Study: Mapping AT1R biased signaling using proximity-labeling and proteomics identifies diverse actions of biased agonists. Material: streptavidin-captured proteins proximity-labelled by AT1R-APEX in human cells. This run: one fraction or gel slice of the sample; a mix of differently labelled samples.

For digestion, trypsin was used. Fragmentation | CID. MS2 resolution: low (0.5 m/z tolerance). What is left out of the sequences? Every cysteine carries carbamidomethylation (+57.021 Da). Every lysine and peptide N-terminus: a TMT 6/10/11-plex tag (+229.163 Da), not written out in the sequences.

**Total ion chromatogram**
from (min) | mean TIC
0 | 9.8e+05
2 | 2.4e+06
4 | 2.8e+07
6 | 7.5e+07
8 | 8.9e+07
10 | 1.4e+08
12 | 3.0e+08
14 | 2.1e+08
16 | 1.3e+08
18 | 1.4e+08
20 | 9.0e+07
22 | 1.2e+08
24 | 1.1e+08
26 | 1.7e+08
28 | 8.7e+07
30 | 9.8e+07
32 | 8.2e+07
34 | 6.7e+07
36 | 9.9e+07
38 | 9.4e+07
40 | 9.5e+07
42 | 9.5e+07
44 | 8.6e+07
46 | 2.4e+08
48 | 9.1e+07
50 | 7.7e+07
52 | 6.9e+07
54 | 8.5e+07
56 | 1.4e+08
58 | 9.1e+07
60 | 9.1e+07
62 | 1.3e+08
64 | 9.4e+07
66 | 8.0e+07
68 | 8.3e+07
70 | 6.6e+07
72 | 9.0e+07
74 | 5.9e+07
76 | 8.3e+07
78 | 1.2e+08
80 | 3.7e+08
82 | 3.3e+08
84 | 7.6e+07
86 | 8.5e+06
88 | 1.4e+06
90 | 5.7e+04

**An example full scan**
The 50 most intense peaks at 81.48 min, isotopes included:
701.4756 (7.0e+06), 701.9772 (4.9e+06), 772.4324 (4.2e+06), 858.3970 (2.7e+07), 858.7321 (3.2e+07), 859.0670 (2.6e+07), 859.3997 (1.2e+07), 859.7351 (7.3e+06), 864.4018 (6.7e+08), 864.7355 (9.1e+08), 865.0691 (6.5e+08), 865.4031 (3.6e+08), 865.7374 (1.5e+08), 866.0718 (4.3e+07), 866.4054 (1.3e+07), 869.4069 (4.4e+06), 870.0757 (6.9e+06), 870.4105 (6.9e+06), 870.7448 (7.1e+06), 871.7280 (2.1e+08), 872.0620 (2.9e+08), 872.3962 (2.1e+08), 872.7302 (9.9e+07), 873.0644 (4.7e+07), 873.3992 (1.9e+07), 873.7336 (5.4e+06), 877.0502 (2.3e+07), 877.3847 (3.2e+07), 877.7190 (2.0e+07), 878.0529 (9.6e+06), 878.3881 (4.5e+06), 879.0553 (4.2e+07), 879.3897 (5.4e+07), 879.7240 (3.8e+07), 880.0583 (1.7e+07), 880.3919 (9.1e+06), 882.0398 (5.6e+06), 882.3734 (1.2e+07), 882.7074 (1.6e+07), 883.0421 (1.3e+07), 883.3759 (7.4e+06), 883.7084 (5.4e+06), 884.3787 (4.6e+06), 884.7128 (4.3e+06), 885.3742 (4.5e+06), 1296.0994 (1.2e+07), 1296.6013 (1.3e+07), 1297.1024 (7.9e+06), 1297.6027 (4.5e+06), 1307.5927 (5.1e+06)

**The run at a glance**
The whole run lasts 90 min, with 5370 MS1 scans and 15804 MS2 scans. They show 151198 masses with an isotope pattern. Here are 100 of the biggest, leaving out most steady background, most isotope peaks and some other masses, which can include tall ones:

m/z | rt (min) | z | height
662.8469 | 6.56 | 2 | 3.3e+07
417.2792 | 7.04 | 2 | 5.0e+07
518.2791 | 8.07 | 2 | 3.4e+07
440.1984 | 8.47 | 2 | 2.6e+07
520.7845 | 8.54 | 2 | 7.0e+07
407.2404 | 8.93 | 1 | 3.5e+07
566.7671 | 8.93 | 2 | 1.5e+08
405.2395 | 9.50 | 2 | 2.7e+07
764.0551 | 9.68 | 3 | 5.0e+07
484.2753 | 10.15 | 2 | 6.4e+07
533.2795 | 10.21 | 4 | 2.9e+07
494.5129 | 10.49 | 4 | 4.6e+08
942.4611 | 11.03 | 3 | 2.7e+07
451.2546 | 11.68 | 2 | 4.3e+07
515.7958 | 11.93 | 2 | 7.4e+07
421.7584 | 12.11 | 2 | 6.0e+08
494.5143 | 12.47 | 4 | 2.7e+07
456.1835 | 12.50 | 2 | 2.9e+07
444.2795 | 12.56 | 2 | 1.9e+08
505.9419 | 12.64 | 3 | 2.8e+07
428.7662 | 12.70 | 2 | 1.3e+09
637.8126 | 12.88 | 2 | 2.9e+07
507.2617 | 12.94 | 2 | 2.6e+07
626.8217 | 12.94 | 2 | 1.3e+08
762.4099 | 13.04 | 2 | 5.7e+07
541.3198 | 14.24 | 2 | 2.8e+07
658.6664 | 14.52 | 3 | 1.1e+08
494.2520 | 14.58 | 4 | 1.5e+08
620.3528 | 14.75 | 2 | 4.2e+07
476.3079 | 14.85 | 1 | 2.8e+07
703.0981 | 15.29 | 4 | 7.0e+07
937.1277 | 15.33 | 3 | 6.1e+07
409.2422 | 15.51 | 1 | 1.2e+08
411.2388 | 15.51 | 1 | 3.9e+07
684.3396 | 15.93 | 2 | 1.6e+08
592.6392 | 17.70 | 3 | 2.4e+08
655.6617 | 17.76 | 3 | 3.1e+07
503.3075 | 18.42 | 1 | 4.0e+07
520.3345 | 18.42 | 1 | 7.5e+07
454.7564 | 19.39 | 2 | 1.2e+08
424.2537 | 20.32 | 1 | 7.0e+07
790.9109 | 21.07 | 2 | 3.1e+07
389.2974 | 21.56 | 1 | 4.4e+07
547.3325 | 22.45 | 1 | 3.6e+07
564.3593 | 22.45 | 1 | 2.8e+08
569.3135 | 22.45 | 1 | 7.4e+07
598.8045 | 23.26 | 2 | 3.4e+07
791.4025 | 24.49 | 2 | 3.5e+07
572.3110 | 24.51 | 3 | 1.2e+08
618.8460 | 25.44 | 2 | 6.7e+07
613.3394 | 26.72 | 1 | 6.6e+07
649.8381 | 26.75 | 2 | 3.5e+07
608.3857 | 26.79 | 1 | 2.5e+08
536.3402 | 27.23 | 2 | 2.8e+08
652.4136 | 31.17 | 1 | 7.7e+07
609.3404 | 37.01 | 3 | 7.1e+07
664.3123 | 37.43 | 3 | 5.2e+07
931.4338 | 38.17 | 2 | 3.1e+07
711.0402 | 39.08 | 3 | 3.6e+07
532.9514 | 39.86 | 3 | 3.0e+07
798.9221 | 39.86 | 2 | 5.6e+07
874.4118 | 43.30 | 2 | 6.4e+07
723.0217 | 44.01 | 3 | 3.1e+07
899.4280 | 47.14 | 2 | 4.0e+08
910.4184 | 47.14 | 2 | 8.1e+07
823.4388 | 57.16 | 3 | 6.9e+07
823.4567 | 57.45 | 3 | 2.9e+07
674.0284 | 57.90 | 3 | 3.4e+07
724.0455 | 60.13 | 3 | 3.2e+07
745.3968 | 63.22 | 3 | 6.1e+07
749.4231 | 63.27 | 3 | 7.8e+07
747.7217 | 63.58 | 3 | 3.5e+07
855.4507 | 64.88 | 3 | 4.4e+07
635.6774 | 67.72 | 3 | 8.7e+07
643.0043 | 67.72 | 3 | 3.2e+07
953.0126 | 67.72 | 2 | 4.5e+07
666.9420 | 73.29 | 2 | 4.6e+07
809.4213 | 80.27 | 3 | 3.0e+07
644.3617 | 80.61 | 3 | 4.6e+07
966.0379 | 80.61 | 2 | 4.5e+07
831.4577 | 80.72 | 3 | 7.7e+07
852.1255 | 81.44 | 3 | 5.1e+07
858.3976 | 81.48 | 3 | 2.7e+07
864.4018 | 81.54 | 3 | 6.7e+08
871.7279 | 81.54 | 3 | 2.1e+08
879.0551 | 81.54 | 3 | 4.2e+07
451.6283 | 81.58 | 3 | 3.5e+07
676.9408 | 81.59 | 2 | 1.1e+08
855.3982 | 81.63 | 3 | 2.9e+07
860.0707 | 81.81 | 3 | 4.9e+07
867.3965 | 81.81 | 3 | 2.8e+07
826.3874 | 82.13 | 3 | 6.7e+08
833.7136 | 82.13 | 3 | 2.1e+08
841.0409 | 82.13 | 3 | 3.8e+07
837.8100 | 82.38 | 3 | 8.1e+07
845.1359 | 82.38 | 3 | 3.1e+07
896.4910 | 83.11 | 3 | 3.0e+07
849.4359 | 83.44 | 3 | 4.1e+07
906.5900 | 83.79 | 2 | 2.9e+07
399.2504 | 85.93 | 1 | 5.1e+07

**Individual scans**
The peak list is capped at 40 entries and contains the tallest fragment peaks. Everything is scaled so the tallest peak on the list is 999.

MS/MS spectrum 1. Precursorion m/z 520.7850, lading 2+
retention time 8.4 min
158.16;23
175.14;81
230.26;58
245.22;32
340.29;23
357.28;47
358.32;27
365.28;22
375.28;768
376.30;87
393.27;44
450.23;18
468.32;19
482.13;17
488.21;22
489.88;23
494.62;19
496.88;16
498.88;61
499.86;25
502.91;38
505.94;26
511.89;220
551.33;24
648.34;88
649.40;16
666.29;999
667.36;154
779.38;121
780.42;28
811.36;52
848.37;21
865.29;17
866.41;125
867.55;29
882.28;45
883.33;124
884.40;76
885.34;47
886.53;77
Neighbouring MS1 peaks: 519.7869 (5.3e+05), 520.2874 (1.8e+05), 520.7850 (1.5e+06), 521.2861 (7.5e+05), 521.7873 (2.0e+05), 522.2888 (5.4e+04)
Ion assignments: y1 (175.14); y3 (375.28); y6 (648.34); b1 (393.27); b2 (450.23); b3 (551.33); b4 (666.29); b5 (779.38); b6 (866.41); y1-NH3 (158.16); y2-NH3 (245.22); y3-H2O (357.28); b6-H2O (848.37); a1 (365.28); prec-H2O²⁺ (511.89); y3 isotope (376.30); y6 isotope (649.40); b4 isotope (667.36); b5 isotope (780.42); b6 isotope (867.55)
Interpretation: YGTDLSR
Estimated probability: 99%
From: Sodium/potassium-transporting ATPase subunit alpha-1 (ATP1A1, P05023)

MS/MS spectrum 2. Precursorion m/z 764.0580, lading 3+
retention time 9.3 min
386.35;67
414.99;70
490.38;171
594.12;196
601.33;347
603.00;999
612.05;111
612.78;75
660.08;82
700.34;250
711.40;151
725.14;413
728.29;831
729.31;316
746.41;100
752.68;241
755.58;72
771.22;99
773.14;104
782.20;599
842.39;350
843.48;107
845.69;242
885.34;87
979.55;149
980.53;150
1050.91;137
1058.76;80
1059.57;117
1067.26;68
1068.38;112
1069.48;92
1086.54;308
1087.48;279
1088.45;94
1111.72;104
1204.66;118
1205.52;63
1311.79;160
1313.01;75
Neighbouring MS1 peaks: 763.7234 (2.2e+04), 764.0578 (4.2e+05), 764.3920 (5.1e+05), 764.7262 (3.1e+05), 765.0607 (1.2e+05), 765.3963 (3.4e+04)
Ion assignments: y7 (728.29); y8 (842.39); y9 (979.55); y9²⁺ (490.38); y12 (1204.66); y12²⁺ (603.00); y13²⁺ (660.08); y18²⁺ (845.69); b4 (601.33); b5 (700.34); b6 (771.22); b6²⁺ (386.35); b7²⁺ (414.99); b8 (885.34); b10 (1086.54); b13 (1311.79); b14²⁺ (725.14); b15²⁺ (782.20); b21²⁺ (1058.76); y7-NH3 (711.40); b12-H2O²⁺ (612.05); b15-H2O²⁺ (773.14); y7 isotope (729.31); y8 isotope (843.48); y12 isotope (1205.52)
Interpretation: GAQDVAGGSNPGAHNPSANLAR
Estimated probability: 99%
From: Insulin receptor substrate 4 (IRS4, O14654)

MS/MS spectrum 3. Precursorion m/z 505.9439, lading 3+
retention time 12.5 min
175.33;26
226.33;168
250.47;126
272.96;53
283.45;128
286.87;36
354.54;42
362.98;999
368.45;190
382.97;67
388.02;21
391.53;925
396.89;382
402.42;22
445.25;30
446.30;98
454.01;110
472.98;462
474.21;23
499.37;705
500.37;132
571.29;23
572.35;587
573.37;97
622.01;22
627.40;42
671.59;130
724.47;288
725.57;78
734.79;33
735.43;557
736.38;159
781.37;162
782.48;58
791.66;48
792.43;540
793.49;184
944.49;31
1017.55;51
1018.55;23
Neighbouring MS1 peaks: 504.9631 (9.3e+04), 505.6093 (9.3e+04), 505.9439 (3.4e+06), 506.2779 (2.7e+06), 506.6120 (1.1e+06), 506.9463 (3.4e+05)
Ion assignments: y4 (499.37); y4²⁺ (250.47); y5 (627.40); y6 (724.47); y6²⁺ (362.98); y7 (781.37); y7²⁺ (391.53); y8 (944.49); y8²⁺ (472.98); b3 (572.35); b4 (735.43); b4²⁺ (368.45); b5 (792.43); b5²⁺ (396.89); b7 (1017.55); b9²⁺ (622.01); b10²⁺ (671.59); y4 isotope (500.37); b3 isotope (573.37); y6 isotope (725.57); b4 isotope (736.38); y7 isotope (782.48); b5 isotope (793.49); b7 isotope (1018.55)
Interpretation: QDVYGPQPQVR
Estimated probability: 99%
From: Catenin delta-1 (CTNND1, O60716)

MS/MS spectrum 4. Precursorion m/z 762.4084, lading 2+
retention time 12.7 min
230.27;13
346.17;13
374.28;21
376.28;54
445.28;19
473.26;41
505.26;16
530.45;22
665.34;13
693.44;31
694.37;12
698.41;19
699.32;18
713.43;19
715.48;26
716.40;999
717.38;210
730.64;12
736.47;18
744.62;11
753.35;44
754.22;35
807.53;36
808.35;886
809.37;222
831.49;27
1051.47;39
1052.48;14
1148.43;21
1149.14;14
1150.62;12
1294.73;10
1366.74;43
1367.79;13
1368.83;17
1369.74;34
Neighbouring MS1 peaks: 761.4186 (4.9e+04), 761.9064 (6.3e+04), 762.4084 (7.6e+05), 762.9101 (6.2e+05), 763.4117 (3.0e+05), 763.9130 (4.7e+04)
Ion assignments: y1 (376.28); y2 (505.26); y4 (716.40); y5 (831.49); y7 (1051.47); b2 (374.28); b3 (473.26); b4 (530.45); b5 (693.44); b6 (808.35); b9 (1148.43); a2 (346.17); a3 (445.28); prec-H2O²⁺ (753.35); b5 isotope (694.37); y4 isotope (717.38); b6 isotope (809.37); y7 isotope (1052.48)
Interpretation: GSVGYDPNEK
Estimated probability: 99%
From: Propionyl-CoA carboxylase alpha chain, mitochondrial (PCCA, P05165)

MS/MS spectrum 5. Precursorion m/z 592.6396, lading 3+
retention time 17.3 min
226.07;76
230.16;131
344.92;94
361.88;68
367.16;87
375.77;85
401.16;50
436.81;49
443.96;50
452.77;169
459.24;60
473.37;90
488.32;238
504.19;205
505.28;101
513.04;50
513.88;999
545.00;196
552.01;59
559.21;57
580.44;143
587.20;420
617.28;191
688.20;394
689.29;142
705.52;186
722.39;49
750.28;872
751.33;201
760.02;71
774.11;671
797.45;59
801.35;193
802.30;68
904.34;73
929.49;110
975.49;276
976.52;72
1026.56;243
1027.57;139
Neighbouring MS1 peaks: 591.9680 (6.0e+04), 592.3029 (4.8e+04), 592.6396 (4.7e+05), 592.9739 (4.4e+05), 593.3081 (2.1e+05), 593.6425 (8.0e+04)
Ion assignments: y2 (230.16); y3 (367.16); y4 (504.19); y5 (617.28); y6 (688.20); y7 (801.35); y7²⁺ (401.16); y8²⁺ (436.81); y9 (929.49); y10 (1026.56); y10²⁺ (513.88); b2 (473.37); b3 (587.20); b4 (750.28); b4²⁺ (375.77); b6 (904.34); b6²⁺ (452.77); b7 (975.49); b7²⁺ (488.32); b8²⁺ (545.00); b9²⁺ (580.44); b11²⁺ (705.52); b12²⁺ (774.11); a3 (559.21); a4 (722.39); y6²⁺ or b1 (344.92); y6 isotope (689.29); b4 isotope (751.33); y7 isotope (802.30); b7 isotope (976.52); y10 isotope (1027.57)
Interpretation: DQNYPGAIAIHHPN
Estimated probability: 99%
From: Protease 1 (P15636, Achromobacter lyticus), a common contaminant

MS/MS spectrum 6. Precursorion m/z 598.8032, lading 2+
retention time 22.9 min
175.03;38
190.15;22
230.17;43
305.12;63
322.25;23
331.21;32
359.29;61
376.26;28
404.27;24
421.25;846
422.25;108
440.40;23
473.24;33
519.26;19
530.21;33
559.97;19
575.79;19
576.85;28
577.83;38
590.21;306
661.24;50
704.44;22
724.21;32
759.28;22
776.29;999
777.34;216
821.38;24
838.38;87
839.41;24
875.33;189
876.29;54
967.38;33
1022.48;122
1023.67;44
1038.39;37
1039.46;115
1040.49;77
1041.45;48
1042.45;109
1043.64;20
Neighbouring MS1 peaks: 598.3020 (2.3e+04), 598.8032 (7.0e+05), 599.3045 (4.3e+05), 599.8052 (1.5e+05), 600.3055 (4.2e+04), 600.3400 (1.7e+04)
Ion assignments: y1 (175.03); y2 (322.25); y3 (421.25); y6 (724.21); y7 (838.38); b1 (359.29); b2 (473.24); b3 (530.21); b4 (661.24); b5 (776.29); b6 (875.33); b7 (1022.48); y2-NH3 (305.12); y3-NH3 (404.27); y4-NH3 (519.26); y7-NH3 (821.38); b5-NH3 (759.28); a1 (331.21); prec-H2O²⁺ (590.21); y3 isotope (422.25); b5 isotope (777.34); y7 isotope (839.41); b6 isotope (876.29); b7 isotope (1023.67)
Interpretation: ENGMDVFR
Estimated probability: 99%
From: Pyruvate carboxylase, mitochondrial (PC, P11498)

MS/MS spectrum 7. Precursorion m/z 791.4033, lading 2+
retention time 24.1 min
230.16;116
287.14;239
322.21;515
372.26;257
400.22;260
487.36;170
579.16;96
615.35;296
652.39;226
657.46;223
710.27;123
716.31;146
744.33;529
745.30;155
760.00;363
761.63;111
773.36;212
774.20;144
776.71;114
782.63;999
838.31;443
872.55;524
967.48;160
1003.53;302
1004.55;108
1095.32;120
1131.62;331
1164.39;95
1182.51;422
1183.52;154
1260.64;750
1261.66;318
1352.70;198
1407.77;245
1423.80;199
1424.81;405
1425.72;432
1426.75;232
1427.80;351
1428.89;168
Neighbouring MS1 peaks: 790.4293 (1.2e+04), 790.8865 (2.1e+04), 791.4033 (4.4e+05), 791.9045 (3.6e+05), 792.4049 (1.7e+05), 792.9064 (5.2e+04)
Ion assignments: y2 (322.21); y4 (579.16); y5 (710.27); y6 (838.31); y7 (967.48); y9 (1182.51); b1 (287.14); b2 (400.22); b3 (487.36); b4 (615.35); b5 (744.33); b6 (872.55); b7 (1003.53); b8 (1131.62); b9 (1260.64); b10 (1407.77); a2 (372.26); prec-H2O²⁺ (782.63); b5 isotope (745.30); b7 isotope (1004.55); y9 isotope (1183.52); b9 isotope (1261.66)
Interpretation: GISQEQMQEFR
Estimated probability: 99%
From: Alpha-actinin-4 (ACTN4, O43707)

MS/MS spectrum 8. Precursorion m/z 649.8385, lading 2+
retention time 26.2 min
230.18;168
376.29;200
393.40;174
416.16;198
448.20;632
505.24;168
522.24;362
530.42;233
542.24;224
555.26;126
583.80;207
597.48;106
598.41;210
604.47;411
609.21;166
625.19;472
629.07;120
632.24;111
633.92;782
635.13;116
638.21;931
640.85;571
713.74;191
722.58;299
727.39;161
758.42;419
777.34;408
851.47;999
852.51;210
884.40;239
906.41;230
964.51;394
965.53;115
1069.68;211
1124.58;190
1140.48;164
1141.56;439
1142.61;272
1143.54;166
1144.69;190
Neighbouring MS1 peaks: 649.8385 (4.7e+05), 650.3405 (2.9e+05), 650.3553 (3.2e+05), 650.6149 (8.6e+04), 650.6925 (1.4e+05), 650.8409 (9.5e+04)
Ion assignments: y3 (448.20); y6 (777.34); y7 (906.41); b2 (522.24); b3 (609.21); b5 (851.47); b6 (964.51); b7 (1124.58); b2-NH3 (505.24); prec-H2O²⁺ (640.85); b5 isotope (852.51); b6 isotope (965.53)
Interpretation: YESLELCR
Estimated probability: 99%
From: Clathrin heavy chain 1 (CLTC, Q00610)

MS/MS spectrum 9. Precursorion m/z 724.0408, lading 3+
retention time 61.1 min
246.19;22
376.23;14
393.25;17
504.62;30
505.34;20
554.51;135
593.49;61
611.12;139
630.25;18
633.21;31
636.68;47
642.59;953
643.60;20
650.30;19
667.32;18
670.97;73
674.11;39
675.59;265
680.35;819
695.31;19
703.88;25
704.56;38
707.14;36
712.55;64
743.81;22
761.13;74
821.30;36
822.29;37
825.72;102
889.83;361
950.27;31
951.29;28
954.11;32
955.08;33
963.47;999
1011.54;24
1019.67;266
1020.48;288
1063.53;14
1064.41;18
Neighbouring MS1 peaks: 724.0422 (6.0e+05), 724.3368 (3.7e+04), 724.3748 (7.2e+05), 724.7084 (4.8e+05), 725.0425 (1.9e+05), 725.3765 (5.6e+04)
Ion assignments: y2 (246.19); y3 (393.25); y5 (650.30); y8 (950.27); y9 (1063.53); b8²⁺ (554.51); b9²⁺ (611.12); b10²⁺ (675.59); b11²⁺ (703.88); b12²⁺ (761.13); b13²⁺ (825.72); b14²⁺ (889.83); b15²⁺ (963.47); b16²⁺ (1019.67); y5-NH3 (633.21); b15-H2O²⁺ (954.11)
Interpretation: LGEHNIDVLEGNEQFIN
Estimated probability: 99%
From: Trypsin (P00761, Sus scrofa), a common contaminant

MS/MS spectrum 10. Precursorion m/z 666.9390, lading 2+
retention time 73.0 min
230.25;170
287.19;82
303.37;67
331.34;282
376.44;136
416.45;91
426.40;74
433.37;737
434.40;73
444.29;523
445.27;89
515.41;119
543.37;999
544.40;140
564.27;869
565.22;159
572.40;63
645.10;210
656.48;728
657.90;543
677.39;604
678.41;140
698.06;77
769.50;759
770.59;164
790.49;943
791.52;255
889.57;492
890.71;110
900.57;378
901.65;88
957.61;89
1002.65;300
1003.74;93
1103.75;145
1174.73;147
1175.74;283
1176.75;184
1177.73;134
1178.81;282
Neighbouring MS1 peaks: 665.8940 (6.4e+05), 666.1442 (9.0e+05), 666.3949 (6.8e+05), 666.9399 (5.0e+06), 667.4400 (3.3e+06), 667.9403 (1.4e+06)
Ion assignments: y1 (376.44); y2 (433.37); y3 (564.27); y4 (677.39); y5 (790.49); y6 (889.57); y7 (1002.65); b1 (331.34); b2 (444.29); b3 (543.37); b4 (656.48); b5 (769.50); b6 (900.57); b7 (957.61); b2-H2O (426.40); a1 (303.37); a3 (515.41); prec-H2O²⁺ (657.90); y2 isotope (434.40); b2 isotope (445.27); b3 isotope (544.40); y3 isotope (565.22); y4 isotope (678.41); b5 isotope (770.59); y5 isotope (791.52); y6 isotope (890.71); b6 isotope (901.65); y7 isotope (1003.74)
Interpretation: TLVLLMGK
Estimated probability: 99%
From: Profilin-1 (PFN1, P07737)

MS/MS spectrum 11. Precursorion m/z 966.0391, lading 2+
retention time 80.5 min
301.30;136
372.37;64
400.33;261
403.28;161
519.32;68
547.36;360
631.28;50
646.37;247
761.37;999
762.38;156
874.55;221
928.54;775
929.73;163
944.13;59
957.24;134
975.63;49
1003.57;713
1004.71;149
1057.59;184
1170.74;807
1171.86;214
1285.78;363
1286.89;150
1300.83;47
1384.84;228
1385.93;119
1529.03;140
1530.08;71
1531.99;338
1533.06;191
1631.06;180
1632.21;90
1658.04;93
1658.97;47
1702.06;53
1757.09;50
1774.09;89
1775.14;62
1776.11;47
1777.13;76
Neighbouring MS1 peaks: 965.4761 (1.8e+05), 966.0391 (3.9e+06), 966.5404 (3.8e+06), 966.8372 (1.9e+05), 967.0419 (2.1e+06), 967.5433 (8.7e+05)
Ion assignments: y3 (403.28); y5 (631.28); y8 (928.54); y9 (1057.59); y10 (1170.74); y11 (1285.78); y12 (1384.84); y13 (1531.99); y14 (1631.06); b1 (301.30); b2 (400.33); b3 (547.36); b4 (646.37); b5 (761.37); b6 (874.55); b7 (1003.57); b10 (1300.83); b12 (1529.03); b13 (1658.04); b14 (1757.09); a2 (372.37); a3 (519.32); a7 (975.63); prec-H2O²⁺ (957.24); b5 isotope (762.38); y8 isotope (929.73); b7 isotope (1004.71); y10 isotope (1171.86); y11 isotope (1286.89); y12 isotope (1385.93); b12 isotope (1530.08); y13 isotope (1533.06); y14 isotope (1632.21); b13 isotope (1658.97)
Interpretation: AVFVDLEPTVIDEVR
Estimated probability: 99%
From: Tubulin alpha-1B chain (TUBA1B, P68363) (or a close relative)

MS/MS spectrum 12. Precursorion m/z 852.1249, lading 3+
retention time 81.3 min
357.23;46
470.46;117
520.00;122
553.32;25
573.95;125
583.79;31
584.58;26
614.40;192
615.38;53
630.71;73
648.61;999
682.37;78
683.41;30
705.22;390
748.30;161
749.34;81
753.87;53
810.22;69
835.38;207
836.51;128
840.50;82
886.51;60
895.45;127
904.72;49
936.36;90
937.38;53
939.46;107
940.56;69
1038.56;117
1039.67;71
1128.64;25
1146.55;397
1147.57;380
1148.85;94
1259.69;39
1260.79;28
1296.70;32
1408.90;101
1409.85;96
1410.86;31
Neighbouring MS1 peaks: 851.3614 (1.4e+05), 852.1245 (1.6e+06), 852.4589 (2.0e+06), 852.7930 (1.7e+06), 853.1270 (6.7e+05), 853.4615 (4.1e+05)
Ion assignments: y6 (748.30); y7 (835.38); y8 (936.36); y10 (1146.55); y10²⁺ (573.95); y11 (1259.69); b4 (614.40); b6 (840.50); b7 (939.46); b7²⁺ (470.46); b8 (1038.56); b8²⁺ (520.00); b9²⁺ (583.79); b10²⁺ (648.61); b11 (1408.90); b11²⁺ (705.22); b12²⁺ (753.87); b13²⁺ (810.22); y10-H2O (1128.64); b15-H2O²⁺ or b15-NH3²⁺ (895.45); b4 isotope (615.38); y6 isotope (749.34); y7 isotope (836.51); y8 isotope (937.38); b7 isotope (940.56); b8 isotope (1039.67); y11 isotope (1260.79); b11 isotope (1409.85)
Interpretation: STPVPEVVQELPLTSPVDDFR
Estimated probability: 90%
From: Occludin (OCLN, Q16625)

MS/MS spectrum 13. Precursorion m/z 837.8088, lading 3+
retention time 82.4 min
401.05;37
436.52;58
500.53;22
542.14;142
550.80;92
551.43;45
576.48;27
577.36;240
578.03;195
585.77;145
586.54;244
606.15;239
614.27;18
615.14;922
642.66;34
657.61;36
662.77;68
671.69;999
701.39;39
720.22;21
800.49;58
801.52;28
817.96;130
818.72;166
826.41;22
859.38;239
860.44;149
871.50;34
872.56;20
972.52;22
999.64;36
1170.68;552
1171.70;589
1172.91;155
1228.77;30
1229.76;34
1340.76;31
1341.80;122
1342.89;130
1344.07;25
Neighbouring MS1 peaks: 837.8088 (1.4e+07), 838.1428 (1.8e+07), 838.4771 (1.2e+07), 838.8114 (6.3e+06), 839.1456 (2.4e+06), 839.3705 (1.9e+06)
Ion assignments: y8 (859.38); y9 (972.52); y11 (1170.68); y11²⁺ (585.77); y12²⁺ (642.66); y13 (1340.76); b5 (701.39); b6 (800.49); b7 (871.50); b8 (999.64); b9²⁺ (550.80); b10 (1171.70); b11 (1228.77); b11²⁺ (615.14); b12 (1341.80); b12²⁺ (671.69); b13²⁺ (720.22); b11-H2O²⁺ (606.15); b15-H2O²⁺ (817.96); b6 isotope (801.52); y8 isotope (860.44); b7 isotope (872.56)
Interpretation: IASSIVAQTAGIPTLPWSGSGLR
Estimated probability: 90%
From: Acetyl-CoA carboxylase 1 (ACACA, Q13085)

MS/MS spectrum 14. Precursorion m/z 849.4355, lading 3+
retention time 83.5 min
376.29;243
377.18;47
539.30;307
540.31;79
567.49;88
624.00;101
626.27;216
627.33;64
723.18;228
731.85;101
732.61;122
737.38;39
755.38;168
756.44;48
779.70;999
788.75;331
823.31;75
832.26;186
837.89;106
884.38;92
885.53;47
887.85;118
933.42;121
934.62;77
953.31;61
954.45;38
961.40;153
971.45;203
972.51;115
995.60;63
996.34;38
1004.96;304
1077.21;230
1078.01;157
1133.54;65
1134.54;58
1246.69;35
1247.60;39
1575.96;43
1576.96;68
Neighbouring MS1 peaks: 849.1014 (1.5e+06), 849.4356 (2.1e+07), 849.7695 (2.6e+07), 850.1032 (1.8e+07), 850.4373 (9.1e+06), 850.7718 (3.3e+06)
Ion assignments: y1 (376.29); y2 (539.30); y3 (626.27); y4 (755.38); y5 (884.38); y6 (971.45); b7 (933.42); b9 (1133.54); b9²⁺ (567.49); b10 (1246.69); b10²⁺ (624.00); b12²⁺ (731.85); b13 (1575.96); b13²⁺ (788.75); b14²⁺ (832.26); b16²⁺ (961.40); b17²⁺ (1004.96); y4-H2O (737.38); b13-H2O²⁺ (779.70); b17-H2O²⁺ (995.60); b18-H2O²⁺ (1077.21); b15-H2O²⁺ or b15-NH3²⁺ (887.85); y1 isotope (377.18); y2 isotope (540.31); y3 isotope (627.33); y4 isotope (756.44); y5 isotope (885.53); y6 isotope (972.51); b9 isotope (1134.54)
Interpretation: AAFDDAIAELDTLSEESYK
Estimated probability: 99%
From: 14-3-3 protein epsilon (YWHAE, P62258)

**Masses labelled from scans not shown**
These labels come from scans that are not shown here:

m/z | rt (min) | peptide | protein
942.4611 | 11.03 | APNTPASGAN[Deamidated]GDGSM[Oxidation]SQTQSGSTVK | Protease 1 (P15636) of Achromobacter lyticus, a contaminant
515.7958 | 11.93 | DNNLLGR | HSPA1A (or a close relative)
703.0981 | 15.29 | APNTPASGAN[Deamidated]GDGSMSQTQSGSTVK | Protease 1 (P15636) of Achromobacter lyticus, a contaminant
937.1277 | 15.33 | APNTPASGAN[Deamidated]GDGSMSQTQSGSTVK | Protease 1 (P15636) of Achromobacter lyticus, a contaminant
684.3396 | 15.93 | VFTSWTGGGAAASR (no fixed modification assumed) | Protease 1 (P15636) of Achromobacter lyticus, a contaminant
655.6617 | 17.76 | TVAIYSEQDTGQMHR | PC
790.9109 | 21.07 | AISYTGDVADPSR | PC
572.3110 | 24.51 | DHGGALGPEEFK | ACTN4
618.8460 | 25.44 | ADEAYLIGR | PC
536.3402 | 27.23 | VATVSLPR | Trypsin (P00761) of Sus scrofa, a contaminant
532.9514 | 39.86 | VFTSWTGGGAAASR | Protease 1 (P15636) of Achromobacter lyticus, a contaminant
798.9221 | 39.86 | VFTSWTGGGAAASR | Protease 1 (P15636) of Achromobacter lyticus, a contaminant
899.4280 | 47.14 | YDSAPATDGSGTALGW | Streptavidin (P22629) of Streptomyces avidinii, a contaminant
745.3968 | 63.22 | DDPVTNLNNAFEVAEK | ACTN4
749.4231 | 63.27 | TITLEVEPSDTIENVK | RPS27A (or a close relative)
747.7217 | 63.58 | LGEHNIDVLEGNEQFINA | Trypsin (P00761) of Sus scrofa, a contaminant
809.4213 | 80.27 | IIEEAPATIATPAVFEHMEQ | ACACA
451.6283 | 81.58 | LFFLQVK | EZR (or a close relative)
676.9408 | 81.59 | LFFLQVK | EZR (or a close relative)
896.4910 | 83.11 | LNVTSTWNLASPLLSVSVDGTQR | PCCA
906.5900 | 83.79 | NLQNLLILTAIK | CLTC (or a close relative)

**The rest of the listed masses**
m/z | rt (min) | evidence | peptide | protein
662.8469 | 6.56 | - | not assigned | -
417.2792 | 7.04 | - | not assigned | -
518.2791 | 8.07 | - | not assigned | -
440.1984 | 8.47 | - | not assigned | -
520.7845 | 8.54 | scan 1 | YGTDLSR | ATP1A1
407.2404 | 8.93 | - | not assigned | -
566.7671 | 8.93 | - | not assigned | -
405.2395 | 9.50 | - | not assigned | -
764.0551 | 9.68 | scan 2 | GAQDVAGGSNPGAHNPSANLAR | IRS4
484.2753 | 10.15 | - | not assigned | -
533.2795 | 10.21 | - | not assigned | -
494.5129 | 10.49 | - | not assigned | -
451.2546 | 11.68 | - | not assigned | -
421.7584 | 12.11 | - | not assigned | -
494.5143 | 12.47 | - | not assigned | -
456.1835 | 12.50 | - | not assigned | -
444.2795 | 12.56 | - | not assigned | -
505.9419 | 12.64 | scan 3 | QDVYGPQPQVR | CTNND1
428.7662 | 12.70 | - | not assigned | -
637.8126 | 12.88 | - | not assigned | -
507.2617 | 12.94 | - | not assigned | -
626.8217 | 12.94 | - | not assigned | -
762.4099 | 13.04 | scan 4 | GSVGYDPNEK | PCCA
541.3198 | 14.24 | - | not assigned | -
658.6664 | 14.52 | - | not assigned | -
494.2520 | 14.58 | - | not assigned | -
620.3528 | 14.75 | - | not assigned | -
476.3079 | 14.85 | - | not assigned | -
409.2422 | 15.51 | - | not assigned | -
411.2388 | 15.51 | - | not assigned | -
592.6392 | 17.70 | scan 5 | DQNYPGAIAIHHPN | Protease 1 (P15636) of Achromobacter lyticus, a contaminant
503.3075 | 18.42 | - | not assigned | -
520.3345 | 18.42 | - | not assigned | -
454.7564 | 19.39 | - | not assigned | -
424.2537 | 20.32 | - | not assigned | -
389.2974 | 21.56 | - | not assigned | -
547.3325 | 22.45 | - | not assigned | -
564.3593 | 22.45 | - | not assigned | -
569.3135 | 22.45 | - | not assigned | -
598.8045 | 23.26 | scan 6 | ENGMDVFR | PC
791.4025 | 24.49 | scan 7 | GISQEQMQEFR | ACTN4
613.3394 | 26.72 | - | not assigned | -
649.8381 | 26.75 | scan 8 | YESLELCR | CLTC
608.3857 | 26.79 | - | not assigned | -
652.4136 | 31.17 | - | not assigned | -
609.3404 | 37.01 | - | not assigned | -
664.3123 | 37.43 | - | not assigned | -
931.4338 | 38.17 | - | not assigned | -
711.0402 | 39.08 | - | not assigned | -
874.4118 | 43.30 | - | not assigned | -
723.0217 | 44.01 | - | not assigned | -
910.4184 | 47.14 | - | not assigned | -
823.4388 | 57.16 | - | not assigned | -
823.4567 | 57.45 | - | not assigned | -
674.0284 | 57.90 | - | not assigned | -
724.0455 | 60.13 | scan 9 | LGEHNIDVLEGNEQFIN | Trypsin (P00761) of Sus scrofa, a contaminant
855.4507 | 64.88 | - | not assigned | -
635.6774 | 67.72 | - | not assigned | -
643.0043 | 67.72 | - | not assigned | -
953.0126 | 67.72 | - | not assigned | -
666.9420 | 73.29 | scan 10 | TLVLLMGK | PFN1
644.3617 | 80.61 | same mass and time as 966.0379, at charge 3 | AVFVDLEPTVIDEVR | TUBA1B (or a close relative)
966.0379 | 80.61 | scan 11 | AVFVDLEPTVIDEVR | TUBA1B (or a close relative)
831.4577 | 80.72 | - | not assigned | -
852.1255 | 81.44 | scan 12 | STPVPEVVQELPLTSPVDDFR | OCLN
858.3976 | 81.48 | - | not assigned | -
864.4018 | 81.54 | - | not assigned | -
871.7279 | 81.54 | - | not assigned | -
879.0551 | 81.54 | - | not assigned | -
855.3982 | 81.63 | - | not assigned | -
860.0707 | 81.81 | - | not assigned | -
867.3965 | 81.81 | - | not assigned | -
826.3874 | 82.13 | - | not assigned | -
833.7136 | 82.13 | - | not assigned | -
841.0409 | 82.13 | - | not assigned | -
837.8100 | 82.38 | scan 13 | IASSIVAQTAGIPTLPWSGSGLR | ACACA
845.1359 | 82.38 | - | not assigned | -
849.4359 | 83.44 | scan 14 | AAFDDAIAELDTLSEESYK | YWHAE
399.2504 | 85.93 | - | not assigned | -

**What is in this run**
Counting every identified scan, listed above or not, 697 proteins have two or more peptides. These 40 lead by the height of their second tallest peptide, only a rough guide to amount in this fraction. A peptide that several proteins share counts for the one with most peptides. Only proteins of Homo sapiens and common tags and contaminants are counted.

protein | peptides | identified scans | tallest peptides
Protease 1 (P15636, Achromobacter lyticus), a common contaminant | 16 | 43 | 2.4e+08 1.6e+08 7.0e+07
Alpha-actinin-4 (ACTN4, O43707) | 44 | 95 | 1.2e+08 6.1e+07 3.5e+07
Pyruvate carboxylase, mitochondrial (PC, P11498) | 55 | 93 | 6.7e+07 4.6e+07 3.4e+07
Trypsin (P00761, Sus scrofa), a common contaminant | 13 | 27 | 2.8e+08 3.5e+07 3.2e+07
Acetyl-CoA carboxylase 1 (ACACA, Q13085) | 56 | 81 | 8.1e+07 3.0e+07 1.6e+07
Propionyl-CoA carboxylase alpha chain, mitochondrial (PCCA, P05165) | 47 | 79 | 5.7e+07 3.0e+07 2.8e+07
Clathrin heavy chain 1 (CLTC, Q00610) | 42 | 57 | 3.5e+07 2.9e+07 1.2e+07
Heat shock protein HSP 90-alpha (HSP90AA1, P07900) | 15 | 22 | 3.7e+07 2.5e+07 9.0e+06
Actin, cytoplasmic 2 (ACTG1, P63261) | 23 | 41 | 4.4e+07 2.3e+07 7.9e+06
Ezrin (EZR, P15311) | 18 | 25 | 1.1e+08 2.3e+07 1.7e+07
Streptavidin (P22629, Streptomyces avidinii), a common contaminant | 22 | 40 | 4.0e+08 2.2e+07 8.2e+06
Catenin delta-1 (CTNND1, O60716) | 23 | 35 | 2.8e+07 2.2e+07 1.3e+07
LIM and SH3 domain protein 1 (LASP1, Q14847) | 9 | 19 | 2.4e+07 2.0e+07 1.8e+06
Junction plakoglobin (JUP, P14923) | 27 | 39 | 2.8e+07 1.8e+07 1.5e+07
Insulin receptor substrate 4 (IRS4, O14654) | 27 | 47 | 5.0e+07 1.4e+07 1.3e+07
Occludin (OCLN, Q16625) | 8 | 11 | 5.1e+07 1.3e+07 1.5e+06
Sodium/potassium-transporting ATPase subunit alpha-1 (ATP1A1, P05023) | 19 | 30 | 7.0e+07 1.2e+07 9.6e+06
Src substrate cortactin (CTTN, Q14247) | 15 | 20 | 1.5e+07 1.2e+07 1.0e+07
Heat shock 70 kDa protein 1A (HSPA1A, P0DMV8) | 11 | 20 | 7.4e+07 1.2e+07 8.5e+06
Ras GTPase-activating-like protein IQGAP1 (IQGAP1, P46940) | 28 | 39 | 1.5e+07 1.1e+07 4.5e+06
Vimentin (VIM, P08670) | 6 | 7 | 2.2e+07 1.1e+07 4.4e+06
L-lactate dehydrogenase B chain (LDHB, P07195) | 3 | 3 | 1.7e+07 1.1e+07 1.8e+05
Band 4.1-like protein 3 (EPB41L3, Q9Y2J2) | 15 | 21 | 1.5e+07 9.8e+06 4.9e+06
Profilin-1 (PFN1, P07737) | 5 | 22 | 4.6e+07 9.1e+06 2.5e+06
Keratin, type II cytoskeletal 1 (KRT1, P04264), a common contaminant | 25 | 36 | 1.3e+07 8.7e+06 6.6e+06
Band 4.1-like protein 2 (EPB41L2, O43491) | 20 | 29 | 1.2e+07 8.2e+06 6.3e+06
Type-1 angiotensin II receptor (AGTR1, P30556) | 7 | 9 | 2.4e+07 8.1e+06 4.3e+06
Peptidyl-prolyl cis-trans isomerase FKBP4 (FKBP4, Q02790) | 5 | 7 | 8.0e+06 7.6e+06 3.7e+06
Tubulin alpha-1B chain (TUBA1B, P68363) (or a close relative) | 16 | 20 | 4.5e+07 7.3e+06 6.1e+06
Drebrin (DBN1, Q16643) | 8 | 14 | 9.5e+06 7.1e+06 9.0e+05
Neutral amino acid transporter B(0) (SLC1A5, Q15758) | 10 | 14 | 1.1e+07 6.3e+06 5.4e+06
Filamin-A (FLNA, P21333) | 55 | 70 | 7.1e+06 5.8e+06 3.9e+06
Biotin--protein ligase (HLCS, P50747) | 10 | 13 | 8.2e+06 5.6e+06 3.6e+06
Alpha-actinin-1 (ACTN1, P12814) | 12 | 18 | 1.5e+07 5.4e+06 4.7e+06
Glutathione S-transferase omega-1 (GSTO1, P78417) | 7 | 8 | 1.1e+07 5.0e+06 2.0e+06
Afadin (AFDN, P55196) | 21 | 27 | 1.6e+07 4.9e+06 4.9e+06
Filamin-B (FLNB, O75369) | 27 | 31 | 7.8e+06 4.8e+06 2.8e+06
Keratin, type I cytoskeletal 10 (KRT10, P13645), a common contaminant | 16 | 19 | 1.2e+07 4.3e+06 2.5e+06
Creatine kinase B-type (CKB, P12277) | 14 | 17 | 5.7e+06 4.3e+06 8.9e+05
Plasma membrane calcium-transporting ATPase 1 (ATP2B1, P20020) | 9 | 11 | 9.8e+06 4.3e+06 1.2e+06